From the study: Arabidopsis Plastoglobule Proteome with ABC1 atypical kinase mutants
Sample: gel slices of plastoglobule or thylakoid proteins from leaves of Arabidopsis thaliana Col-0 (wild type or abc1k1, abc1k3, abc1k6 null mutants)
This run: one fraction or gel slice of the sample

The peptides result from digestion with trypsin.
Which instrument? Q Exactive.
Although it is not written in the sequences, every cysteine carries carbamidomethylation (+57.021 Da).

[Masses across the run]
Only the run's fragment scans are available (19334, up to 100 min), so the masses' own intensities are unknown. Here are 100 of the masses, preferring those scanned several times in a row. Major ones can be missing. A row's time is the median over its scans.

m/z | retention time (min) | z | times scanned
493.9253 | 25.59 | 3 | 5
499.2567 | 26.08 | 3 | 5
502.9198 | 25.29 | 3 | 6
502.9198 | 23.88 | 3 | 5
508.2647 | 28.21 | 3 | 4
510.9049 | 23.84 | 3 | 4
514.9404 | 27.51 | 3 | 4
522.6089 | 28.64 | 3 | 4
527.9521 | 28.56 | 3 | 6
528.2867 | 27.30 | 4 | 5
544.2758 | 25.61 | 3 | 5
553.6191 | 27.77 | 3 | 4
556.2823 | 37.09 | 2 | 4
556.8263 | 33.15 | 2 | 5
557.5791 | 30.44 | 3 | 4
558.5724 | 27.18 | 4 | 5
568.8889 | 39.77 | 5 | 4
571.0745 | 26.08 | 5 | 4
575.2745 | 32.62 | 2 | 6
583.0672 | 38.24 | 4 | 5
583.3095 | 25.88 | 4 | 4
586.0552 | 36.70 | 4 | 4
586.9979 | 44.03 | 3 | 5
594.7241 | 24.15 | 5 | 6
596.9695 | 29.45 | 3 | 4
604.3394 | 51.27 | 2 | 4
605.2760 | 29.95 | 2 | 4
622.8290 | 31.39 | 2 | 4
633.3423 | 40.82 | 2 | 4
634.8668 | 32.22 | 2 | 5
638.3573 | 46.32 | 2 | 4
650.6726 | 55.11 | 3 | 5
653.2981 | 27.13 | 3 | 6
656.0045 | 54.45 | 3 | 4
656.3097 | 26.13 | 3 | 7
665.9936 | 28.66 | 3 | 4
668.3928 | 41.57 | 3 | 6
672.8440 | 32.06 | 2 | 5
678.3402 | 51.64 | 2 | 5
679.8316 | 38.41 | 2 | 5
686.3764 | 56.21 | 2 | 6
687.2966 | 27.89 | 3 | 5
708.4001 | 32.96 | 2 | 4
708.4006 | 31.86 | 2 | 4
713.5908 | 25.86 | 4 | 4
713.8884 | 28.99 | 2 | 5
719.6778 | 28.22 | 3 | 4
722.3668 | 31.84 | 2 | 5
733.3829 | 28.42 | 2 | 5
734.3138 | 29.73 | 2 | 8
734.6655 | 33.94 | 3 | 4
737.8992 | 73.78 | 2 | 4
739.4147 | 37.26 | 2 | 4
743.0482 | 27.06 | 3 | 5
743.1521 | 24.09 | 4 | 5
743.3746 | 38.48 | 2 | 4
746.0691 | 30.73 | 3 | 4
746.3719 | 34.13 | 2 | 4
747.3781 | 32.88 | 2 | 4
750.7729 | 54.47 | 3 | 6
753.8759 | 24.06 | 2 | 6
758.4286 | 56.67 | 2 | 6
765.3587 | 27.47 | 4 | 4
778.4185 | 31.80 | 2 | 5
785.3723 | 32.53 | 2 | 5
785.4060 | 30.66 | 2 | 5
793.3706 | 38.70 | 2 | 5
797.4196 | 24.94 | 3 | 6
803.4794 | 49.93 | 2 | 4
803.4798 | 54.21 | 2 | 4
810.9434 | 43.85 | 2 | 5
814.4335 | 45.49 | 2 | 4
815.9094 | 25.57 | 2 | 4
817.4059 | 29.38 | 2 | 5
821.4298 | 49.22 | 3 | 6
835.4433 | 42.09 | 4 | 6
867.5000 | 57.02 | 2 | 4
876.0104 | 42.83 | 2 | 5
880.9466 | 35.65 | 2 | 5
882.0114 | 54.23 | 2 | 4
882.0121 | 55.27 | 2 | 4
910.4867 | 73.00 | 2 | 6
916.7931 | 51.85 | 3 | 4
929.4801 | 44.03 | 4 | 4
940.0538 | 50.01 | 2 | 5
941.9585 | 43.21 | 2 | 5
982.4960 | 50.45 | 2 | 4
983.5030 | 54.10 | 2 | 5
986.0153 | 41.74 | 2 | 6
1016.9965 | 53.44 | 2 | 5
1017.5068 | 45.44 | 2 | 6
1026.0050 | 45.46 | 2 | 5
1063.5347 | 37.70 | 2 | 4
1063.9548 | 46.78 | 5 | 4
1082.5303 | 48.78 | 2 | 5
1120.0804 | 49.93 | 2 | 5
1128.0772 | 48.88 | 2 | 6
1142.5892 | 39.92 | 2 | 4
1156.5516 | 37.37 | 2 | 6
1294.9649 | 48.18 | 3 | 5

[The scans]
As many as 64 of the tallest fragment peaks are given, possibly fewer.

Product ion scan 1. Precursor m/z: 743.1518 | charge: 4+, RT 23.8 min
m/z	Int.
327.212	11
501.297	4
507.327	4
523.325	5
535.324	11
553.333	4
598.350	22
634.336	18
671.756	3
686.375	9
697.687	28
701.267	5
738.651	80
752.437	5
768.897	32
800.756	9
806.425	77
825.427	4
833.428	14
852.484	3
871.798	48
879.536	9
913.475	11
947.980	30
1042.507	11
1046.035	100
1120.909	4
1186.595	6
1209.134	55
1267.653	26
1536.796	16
Assignments:
mz,ion
501.30,y4
523.33,int(PVPTK)
535.32,b5-H2O
553.33,b5
598.35,y5
634.34,y11++
686.38,b19+++
697.69,y19+++
738.65,precursor-H2O++++
768.90,y14++
806.43,y22+++
833.43,y15++
871.80,y24+++
879.54,b8
913.48,y8
947.98,y17++
1042.51,y9
1046.04,y19++
1209.13,y22++
1267.65,y11
1536.80,y14
Candidate peptides:
* EVKPVPTKPVTQEPTAPKEDEAPPKEK (0.90)

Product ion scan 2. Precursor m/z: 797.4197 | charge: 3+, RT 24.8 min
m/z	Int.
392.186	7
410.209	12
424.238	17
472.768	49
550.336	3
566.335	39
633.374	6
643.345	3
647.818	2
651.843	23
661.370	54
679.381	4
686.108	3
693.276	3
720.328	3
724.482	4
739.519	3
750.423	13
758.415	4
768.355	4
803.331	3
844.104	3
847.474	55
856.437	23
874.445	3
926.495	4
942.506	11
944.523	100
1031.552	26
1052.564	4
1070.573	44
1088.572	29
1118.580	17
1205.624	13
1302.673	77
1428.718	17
Assignments:
mz,ion
424.24,y8++
472.77,y9++
550.34,int(PQKPV)
566.34,y5
651.84,y13++
661.37,b6-H2O
679.38,b6
750.42,y7
758.42,b7-H2O
847.47,y8
856.44,y17++
926.50,y9-H2O
942.51,b9-H2O
944.52,y9
1031.55,y10
1070.57,b10-H2O
1088.57,b10
1118.58,y11
1205.62,y12
1302.67,y13
1428.72,b14-H2O
Candidate peptides:
* EPQKPVPPSQPSSSPPPSPPPQK (0.90)

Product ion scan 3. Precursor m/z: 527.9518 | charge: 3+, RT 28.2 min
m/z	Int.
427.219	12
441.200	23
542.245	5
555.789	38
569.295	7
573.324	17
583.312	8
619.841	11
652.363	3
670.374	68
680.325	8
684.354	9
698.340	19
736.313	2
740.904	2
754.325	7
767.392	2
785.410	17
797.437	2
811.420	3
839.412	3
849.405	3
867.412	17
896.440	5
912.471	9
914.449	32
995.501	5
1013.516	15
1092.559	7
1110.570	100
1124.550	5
Assignments:
mz,ion
427.22,int(PSEL)
441.20,int(PVED)
555.79,y10++
573.32,y5
619.84,y11++
652.36,y6-H2O
670.37,y6
684.35,y12++
740.90,y13++
767.39,y7-H2O
785.41,y7
797.44,b7
896.44,y8-H2O
912.47,b8
914.45,y8
995.50,y9-H2O
1013.52,y9
1092.56,y10-H2O
1110.57,y10
Candidate peptides:
* TIEKPVEDPSELPK (0.99)

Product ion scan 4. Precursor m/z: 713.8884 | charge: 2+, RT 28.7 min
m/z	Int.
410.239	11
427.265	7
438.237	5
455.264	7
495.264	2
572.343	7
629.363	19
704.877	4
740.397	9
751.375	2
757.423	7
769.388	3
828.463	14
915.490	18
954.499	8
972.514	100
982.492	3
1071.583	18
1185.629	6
Assignments:
mz,ion
427.27,a5
438.24,b5-NH3
455.26,b5
572.34,y6
629.36,y7
704.88,precursor-H2O++
740.40,y8-NH3
757.42,y8
828.46,y9
915.49,y10
954.50,y11-H2O
972.51,y11
1071.58,y12
1185.63,y13
Candidate peptides:
* LGANVGSAQGPTGLGK (0.99)

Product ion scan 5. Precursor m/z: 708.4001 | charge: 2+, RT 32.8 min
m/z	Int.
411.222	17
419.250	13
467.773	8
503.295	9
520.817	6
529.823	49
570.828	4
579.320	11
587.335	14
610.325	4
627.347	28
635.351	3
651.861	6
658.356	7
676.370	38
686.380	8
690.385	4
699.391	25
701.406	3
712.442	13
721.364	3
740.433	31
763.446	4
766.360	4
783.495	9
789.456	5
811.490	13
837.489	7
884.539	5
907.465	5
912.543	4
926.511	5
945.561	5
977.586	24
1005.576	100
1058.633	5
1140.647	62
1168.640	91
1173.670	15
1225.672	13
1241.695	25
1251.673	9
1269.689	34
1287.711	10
Assignments:
mz,ion
411.22,y3
419.25,b7++
467.77,b8++
503.30,b9++
520.82,y9-H2O++
529.82,y9++
579.32,y5
587.34,y10++
610.33,b5-NH3
627.35,b5
635.35,b11++
651.86,y11++
658.36,y6-H2O
676.37,y6
699.39,precursor-H2O++
712.44,a6
740.43,b6
789.46,y7
837.49,b7
945.56,y8
977.59,a9
1005.58,b9
1058.63,y9
1140.65,a10
1168.64,b10
1173.67,y10
1241.70,a11
1251.67,b11-H2O
1269.69,b11
Candidate peptides:
* LEDLRIPPAYTK (0.99)

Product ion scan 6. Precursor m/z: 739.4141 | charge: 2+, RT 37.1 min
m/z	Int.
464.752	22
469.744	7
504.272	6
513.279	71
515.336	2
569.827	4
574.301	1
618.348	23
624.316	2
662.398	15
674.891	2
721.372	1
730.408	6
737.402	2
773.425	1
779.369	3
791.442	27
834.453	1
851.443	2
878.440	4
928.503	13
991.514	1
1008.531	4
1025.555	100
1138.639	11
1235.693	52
Assignments:
mz,ion
464.75,y7++
504.27,y8-H2O++
513.28,y8++
515.34,y4
569.83,y9++
574.30,int(PLPHE)
618.35,y10++
624.32,int(PHEFI)
662.40,y5
674.89,y11++
721.37,int(PLPHEF)
730.41,precursor-H2O++
737.40,int(PHEFIL)
773.43,y6-H2O
791.44,y6
928.50,y7
1008.53,y8-NH3
1025.56,y8
1138.64,y9
1235.69,y10
Candidate peptides:
* EIPLPHEFILNR (0.99)

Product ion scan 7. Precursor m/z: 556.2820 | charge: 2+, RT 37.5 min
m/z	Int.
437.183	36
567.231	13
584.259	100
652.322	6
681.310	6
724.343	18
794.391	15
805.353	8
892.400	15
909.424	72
Assignments:
mz,ion
437.18,b4
567.23,b5-NH3
584.26,b5
681.31,b6
794.39,b7
892.40,b8-NH3
909.42,b8
Candidate peptides:
* NAHNFPLDLA (0.99)

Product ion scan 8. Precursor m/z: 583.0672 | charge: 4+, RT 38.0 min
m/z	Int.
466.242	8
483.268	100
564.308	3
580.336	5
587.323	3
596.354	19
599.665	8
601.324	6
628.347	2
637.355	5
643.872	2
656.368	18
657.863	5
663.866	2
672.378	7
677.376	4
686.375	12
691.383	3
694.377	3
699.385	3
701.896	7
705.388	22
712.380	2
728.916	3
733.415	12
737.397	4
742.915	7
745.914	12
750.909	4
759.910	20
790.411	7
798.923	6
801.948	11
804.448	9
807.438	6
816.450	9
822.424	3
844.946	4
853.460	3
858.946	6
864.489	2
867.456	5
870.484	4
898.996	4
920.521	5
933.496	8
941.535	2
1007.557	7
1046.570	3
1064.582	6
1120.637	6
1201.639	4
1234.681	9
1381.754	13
Assignments:
mz,ion
466.24,y5-NH3
483.27,y5
580.34,y11++
596.35,y6
599.67,y17+++
637.36,y18+++
656.37,y19+++
701.90,y13++
705.39,y20+++
733.42,y7
790.41,b15-NH3++
798.92,b15++
801.95,y15++
804.45,y8
858.95,b16-NH3++
867.46,b16++
870.48,y16++
899.00,y17++
933.50,y9
1046.57,y10
Candidate peptides:
* TNFGIGHSIKDLLEAHIPPGGR (0.99)

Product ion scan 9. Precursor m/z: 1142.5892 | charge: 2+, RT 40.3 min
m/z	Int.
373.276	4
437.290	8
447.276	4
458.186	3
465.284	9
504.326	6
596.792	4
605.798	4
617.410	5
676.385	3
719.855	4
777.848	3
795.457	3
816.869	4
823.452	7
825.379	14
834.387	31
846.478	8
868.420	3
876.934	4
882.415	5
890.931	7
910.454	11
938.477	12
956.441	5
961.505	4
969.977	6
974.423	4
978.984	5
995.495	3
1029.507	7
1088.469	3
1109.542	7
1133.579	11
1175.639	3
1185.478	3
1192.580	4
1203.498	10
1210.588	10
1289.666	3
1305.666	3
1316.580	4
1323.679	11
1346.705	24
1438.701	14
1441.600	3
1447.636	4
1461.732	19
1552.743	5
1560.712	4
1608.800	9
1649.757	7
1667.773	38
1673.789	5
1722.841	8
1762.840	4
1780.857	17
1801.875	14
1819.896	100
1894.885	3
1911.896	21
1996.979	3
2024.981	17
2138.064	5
Assignments:
mz,ion
437.29,a4
447.28,b4-H2O
465.28,b4
504.33,y4
596.79,b11-H2O++
605.80,b11++
617.41,y5
676.39,b6
719.86,b13++
795.46,a7
823.45,b7
825.38,b15-H2O++
834.39,b15++
846.48,y7
882.42,b16-NH3++
890.93,b16++
910.45,y16++
938.48,b8
961.51,y8
969.98,y17-H2O++
978.98,y17++
995.50,b9
1029.51,y18++
1109.54,b10
1133.58,precursor-H2O++
1175.64,y10
1192.58,b11-H2O
1210.59,b11
1305.67,b12-H2O
1323.68,b12
1346.71,y12
1438.70,b13
1461.73,y13
1552.74,b14
1608.80,y14
1649.76,b15-H2O
1667.77,b15
1722.84,y15
1762.84,b16-H2O
1780.86,b16
1801.88,y16-H2O
1819.90,y16
1894.89,b17-NH3
1911.90,b17
1996.98,a18
2024.98,b18
2138.06,b19
Candidate peptides:
* IITHPNFN(deam)GNTLDNDIMLIK (0.99)

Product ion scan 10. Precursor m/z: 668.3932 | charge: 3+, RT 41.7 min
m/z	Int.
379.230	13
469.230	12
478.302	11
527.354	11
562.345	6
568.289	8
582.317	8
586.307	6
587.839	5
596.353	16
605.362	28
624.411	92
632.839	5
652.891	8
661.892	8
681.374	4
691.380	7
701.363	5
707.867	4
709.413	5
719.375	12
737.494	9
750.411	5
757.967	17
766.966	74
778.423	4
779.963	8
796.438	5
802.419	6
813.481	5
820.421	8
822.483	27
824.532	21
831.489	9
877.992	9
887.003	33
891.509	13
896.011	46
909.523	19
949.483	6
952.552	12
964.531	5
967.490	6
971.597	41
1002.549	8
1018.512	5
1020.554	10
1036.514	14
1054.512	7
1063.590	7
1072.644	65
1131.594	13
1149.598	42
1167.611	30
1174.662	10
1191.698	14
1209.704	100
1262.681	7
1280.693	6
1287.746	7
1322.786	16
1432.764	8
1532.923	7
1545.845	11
Assignments:
mz,ion
469.23,int(IEEP)
478.30,int(PPALV)
527.35,y5
596.35,y11-H2O++
605.36,y11++
624.41,y6
652.89,y12-H2O++
661.89,y12++
737.49,y7
757.97,y14-H2O++
766.97,y14++
822.48,y15-H2O++
824.53,y8
831.49,y15++
887.00,y16-H2O++
896.01,y16++
952.55,y17++
971.60,y9
1072.64,y10
1191.70,y11-H2O
1209.70,y11
1322.79,y12
1532.92,y14
Candidate peptides:
* VIEEPLIHTFSLPPALVK (0.99)

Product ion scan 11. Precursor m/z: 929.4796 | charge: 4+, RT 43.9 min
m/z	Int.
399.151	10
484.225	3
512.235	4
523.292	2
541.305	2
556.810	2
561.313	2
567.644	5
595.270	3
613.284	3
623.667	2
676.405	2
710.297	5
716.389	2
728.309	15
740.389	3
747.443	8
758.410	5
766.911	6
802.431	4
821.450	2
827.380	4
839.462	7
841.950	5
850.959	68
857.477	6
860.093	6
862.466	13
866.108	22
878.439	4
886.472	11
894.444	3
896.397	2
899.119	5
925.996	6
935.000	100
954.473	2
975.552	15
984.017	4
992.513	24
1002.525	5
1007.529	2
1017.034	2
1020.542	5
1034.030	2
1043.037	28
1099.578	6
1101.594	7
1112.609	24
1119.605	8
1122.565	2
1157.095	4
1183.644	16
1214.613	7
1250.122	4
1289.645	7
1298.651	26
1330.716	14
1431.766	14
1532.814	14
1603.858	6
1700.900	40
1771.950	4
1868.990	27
Assignments:
mz,ion
399.15,int(PADD)
512.24,int(PADDL)
541.31,b6-H2O
556.81,y10++
567.64,y16+++
613.28,int(PADDLT)
623.67,y18+++
676.41,y6
716.39,y13++
740.39,b8-H2O
747.44,y7
758.41,b8
766.91,y14++
802.43,y15++
839.46,b9-H2O
841.95,y16-H2O++
850.96,y16++
857.48,b9
862.47,y8
866.11,y25+++
886.47,y17++
899.12,y26+++
926.00,y18-H2O++
935.00,y18++
975.55,y9
992.51,y19++
1002.53,b10-H2O
1020.54,b10
1034.03,y20-H2O++
1043.04,y20++
1099.58,y21++
1101.59,b11-H2O
1112.61,y10
1119.61,b11
1157.10,y22++
1183.64,y11
1214.61,y23++
1250.12,y24++
1289.65,y25-H2O++
1298.65,y25++
1330.72,y12
1431.77,y13
1532.81,y14
1603.86,y15
1700.90,y16
1771.95,y17
1868.99,y18
Candidate peptides:
* GSITSIQAVYVPADDLTDPAPATTFAHLDATTVLSR (0.99)

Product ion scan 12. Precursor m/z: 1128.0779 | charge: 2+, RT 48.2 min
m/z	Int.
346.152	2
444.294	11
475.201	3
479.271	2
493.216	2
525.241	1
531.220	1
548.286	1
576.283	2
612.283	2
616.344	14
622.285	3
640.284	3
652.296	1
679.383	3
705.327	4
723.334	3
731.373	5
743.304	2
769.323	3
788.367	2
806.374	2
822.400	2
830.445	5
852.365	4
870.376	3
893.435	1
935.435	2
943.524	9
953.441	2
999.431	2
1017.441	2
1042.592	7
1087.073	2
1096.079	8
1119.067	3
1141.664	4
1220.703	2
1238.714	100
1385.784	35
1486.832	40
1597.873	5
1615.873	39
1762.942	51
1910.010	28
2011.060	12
Assignments:
mz,ion
444.29,y4
475.20,b4-H2O
493.22,b4
576.28,b5-CH4SO
612.28,a5
616.34,y6
622.29,int(PTFFE)
640.28,b5
705.33,b6-CH4SO
723.33,int(PTFFET)
731.37,y7
769.32,b6
806.37,b7-CH4SO
830.45,y8
852.37,b7-H2O
870.38,b7
943.52,y9
953.44,b8-CH4SO
999.43,b8-H2O
1017.44,b8
1042.59,y10
1096.08,precursor-CH4SO++
1119.07,precursor-H2O++
1141.66,y11
1220.70,y12-H2O
1238.71,y12
1385.78,y13
1486.83,y14
1597.87,y15-H2O
1615.87,y15
1762.94,y16
1910.01,y17
2011.06,y18
Candidate peptides:
* M(ox)PTFFETFPVVLVDGDGIVR (0.99)

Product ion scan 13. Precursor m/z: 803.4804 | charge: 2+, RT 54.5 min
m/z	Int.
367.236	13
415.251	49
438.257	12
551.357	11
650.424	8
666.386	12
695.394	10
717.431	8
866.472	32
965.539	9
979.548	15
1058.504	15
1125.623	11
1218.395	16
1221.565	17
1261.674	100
Assignments:
mz,ion
367.24,b4
415.25,y4
551.36,int(PGVIAL)
650.42,b7
Candidate peptides:
* VLPGVIALDEAIPVTV (0.60)
* none of these (0.40)

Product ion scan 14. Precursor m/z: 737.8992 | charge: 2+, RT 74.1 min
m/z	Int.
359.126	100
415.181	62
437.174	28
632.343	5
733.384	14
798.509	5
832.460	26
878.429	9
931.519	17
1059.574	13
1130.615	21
Assignments:
mz,ion
632.34,y5
733.38,y6
832.46,y7
931.52,y8
1059.57,y9
1130.62,y10
Candidate peptides:
* ASSVAQVVTSLQER (0.90)

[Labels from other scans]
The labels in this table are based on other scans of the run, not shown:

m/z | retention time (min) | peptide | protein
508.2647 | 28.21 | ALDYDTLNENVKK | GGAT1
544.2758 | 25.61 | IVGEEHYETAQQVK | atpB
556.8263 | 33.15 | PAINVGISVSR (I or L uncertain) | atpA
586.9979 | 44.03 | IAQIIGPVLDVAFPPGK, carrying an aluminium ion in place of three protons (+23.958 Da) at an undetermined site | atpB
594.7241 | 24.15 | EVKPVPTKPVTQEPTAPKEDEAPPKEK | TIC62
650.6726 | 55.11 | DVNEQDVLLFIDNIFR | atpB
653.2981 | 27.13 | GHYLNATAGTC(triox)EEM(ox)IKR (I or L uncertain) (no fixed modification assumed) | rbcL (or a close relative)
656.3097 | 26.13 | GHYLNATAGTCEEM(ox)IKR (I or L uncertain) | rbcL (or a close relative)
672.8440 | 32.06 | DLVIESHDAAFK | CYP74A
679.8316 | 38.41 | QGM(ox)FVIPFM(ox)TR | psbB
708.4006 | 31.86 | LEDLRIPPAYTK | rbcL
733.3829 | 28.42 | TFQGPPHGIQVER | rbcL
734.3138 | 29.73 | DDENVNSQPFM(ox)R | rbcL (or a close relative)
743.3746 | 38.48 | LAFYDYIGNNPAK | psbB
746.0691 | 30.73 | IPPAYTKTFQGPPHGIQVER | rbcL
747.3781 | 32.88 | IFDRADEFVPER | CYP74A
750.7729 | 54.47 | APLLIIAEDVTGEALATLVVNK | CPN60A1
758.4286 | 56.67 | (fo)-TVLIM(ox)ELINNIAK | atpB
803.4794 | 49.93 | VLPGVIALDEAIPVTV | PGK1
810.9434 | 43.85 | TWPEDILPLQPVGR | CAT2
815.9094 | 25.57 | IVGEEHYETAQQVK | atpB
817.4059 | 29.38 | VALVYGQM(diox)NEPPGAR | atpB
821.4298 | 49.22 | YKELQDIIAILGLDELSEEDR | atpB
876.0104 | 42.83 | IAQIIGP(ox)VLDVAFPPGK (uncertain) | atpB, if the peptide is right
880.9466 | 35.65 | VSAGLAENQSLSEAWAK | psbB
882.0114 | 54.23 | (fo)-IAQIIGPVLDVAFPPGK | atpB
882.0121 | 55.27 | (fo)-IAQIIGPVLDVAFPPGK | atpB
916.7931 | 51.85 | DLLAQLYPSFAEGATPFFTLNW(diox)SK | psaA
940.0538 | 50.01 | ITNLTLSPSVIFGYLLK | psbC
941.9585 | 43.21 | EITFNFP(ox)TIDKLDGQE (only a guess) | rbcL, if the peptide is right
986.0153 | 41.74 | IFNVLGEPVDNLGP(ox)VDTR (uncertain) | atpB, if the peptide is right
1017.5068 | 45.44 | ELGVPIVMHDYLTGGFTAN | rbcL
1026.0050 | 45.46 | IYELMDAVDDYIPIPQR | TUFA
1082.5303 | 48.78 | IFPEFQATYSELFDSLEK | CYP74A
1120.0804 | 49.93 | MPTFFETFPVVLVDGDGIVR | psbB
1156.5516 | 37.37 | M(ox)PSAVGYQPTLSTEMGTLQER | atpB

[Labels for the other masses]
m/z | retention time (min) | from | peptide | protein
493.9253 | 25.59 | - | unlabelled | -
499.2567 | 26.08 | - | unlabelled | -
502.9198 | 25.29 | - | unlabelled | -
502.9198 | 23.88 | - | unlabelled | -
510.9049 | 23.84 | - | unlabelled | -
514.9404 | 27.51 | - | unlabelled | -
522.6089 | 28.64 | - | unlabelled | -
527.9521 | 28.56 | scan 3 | TIEKPVEDPSELPK | GLN2
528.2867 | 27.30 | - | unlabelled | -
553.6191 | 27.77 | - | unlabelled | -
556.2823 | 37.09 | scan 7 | NAHNFPLDLA | psbA
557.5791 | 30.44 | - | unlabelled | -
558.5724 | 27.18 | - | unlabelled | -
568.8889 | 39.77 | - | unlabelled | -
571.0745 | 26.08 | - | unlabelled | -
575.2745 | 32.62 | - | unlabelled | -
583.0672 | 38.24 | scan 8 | TNFGIGHSIKDLLEAHIPPGGR | psaB
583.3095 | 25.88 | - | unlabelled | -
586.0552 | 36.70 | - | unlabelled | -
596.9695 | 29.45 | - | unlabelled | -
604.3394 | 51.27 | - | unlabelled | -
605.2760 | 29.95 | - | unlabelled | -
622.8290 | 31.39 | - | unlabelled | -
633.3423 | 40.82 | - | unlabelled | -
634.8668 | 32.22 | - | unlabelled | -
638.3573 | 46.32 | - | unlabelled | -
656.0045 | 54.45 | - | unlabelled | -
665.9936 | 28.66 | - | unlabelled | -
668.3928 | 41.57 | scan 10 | VIEEPLIHTFSLPPALVK | CYP74A
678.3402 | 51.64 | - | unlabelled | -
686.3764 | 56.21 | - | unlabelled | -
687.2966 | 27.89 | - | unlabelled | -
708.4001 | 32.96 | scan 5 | LEDLRIPPAYTK | rbcL
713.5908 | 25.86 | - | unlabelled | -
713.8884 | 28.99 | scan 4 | LGANVGSAQGPTGLGK | psbC
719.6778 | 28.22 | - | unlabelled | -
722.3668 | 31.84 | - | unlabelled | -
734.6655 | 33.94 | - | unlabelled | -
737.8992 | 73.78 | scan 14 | ASSVAQVVTSLQER | atpA
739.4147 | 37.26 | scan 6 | EIPLPHEFILNR | psaA
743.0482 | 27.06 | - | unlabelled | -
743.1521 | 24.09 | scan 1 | EVKPVPTKPVTQEPTAPKEDEAPPKEK | TIC62
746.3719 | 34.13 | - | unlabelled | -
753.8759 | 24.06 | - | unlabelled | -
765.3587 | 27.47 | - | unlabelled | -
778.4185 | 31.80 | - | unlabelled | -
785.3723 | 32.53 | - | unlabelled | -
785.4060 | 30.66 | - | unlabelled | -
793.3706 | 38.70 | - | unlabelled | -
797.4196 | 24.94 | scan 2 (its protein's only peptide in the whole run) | EPQKPVPPSQPSSSPPPSPPPQK | OHP2 (rests on one peptide)
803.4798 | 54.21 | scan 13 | VLPGVIALDEAIPVTV (uncertain) | PGK1, if the peptide is right
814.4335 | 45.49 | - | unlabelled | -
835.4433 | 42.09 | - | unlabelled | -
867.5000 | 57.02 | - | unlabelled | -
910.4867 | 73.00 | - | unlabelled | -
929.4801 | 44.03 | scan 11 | GSITSIQAVYVPADDLTDPAPATTFAHLDATTVLSR | atpB
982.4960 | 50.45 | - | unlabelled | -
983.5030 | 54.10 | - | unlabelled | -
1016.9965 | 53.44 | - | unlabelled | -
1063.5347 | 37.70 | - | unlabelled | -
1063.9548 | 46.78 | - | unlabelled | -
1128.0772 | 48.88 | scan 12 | M(ox)PTFFETFPVVLVDGDGIVR | psbB
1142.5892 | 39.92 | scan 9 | IITHPNFN(deam)GNTLDNDIMLIK | Trypsin (P00761) of Sus scrofa, a contaminant
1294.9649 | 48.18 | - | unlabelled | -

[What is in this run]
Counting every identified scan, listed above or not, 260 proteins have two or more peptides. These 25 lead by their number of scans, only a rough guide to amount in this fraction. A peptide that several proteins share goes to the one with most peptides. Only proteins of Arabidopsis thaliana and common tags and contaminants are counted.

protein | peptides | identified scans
ATP synthase subunit beta, chloroplastic (atpB, P19366) | 77 | 1535
Ribulose bisphosphate carboxylase large chain (rbcL, O03042) | 70 | 1021
ATP synthase subunit alpha, chloroplastic (atpA, P56757) | 59 | 1008
Trypsin (P00761, Sus scrofa), a common contaminant | 14 | 396
Ribulose bisphosphate carboxylase/oxygenase activase, chloroplastic (RCA, P10896) | 24 | 130
Photosystem II CP47 reaction center protein (psbB, P56777) | 20 | 121
Photosystem I P700 chlorophyll a apoprotein A1 (psaA, P56766) | 22 | 120
Allene oxide synthase, chloroplastic (CYP74A, Q96242) | 27 | 108
Photosystem I P700 chlorophyll a apoprotein A2 (psaB, P56767) | 23 | 102
Protein PLASTID TRANSCRIPTIONALLY ACTIVE 16, chloroplastic (PTAC16, Q9STF2) | 28 | 71
ATP synthase subunit beta-1, mitochondrial (At5g08670, P83483) (or a close relative) | 22 | 53
Serine hydroxymethyltransferase 1, mitochondrial (SHM1, Q9SZJ5) | 19 | 48
Photosystem II CP43 reaction center protein (psbC, P56778) | 12 | 46
Lipoxygenase 2, chloroplastic (LOX2, P38418) | 23 | 42
Chaperonin 60 subunit alpha 1, chloroplastic (CPN60A1, P21238) | 17 | 42
Granule-bound starch synthase 1, chloroplastic/amyloplastic (GBSS1, Q9MAQ0) | 18 | 37
Phosphoglycerate kinase 1, chloroplastic (PGK1, Q9LD57) | 16 | 35
Catalase-3 (CAT3, Q42547) | 15 | 34
Chaperonin 60 subunit beta 1, chloroplastic (CPN60B1, P21240) | 18 | 32
Elongation factor Tu, chloroplastic (TUFA, P17745) | 13 | 31
Fructose-1,6-bisphosphatase 1, chloroplastic (CFBP1, P25851) | 12 | 31
Photosystem II D2 protein (psbD, P56761) | 9 | 31
ATP-dependent zinc metalloprotease FTSH 5, chloroplastic (FTSH5, Q9FH02) | 16 | 28
Glutamine synthetase, chloroplastic/mitochondrial (GLN2, Q43127) | 11 | 26
Geranylgeranyl diphosphate reductase, chloroplastic (CHLP, Q9CA67) | 11 | 26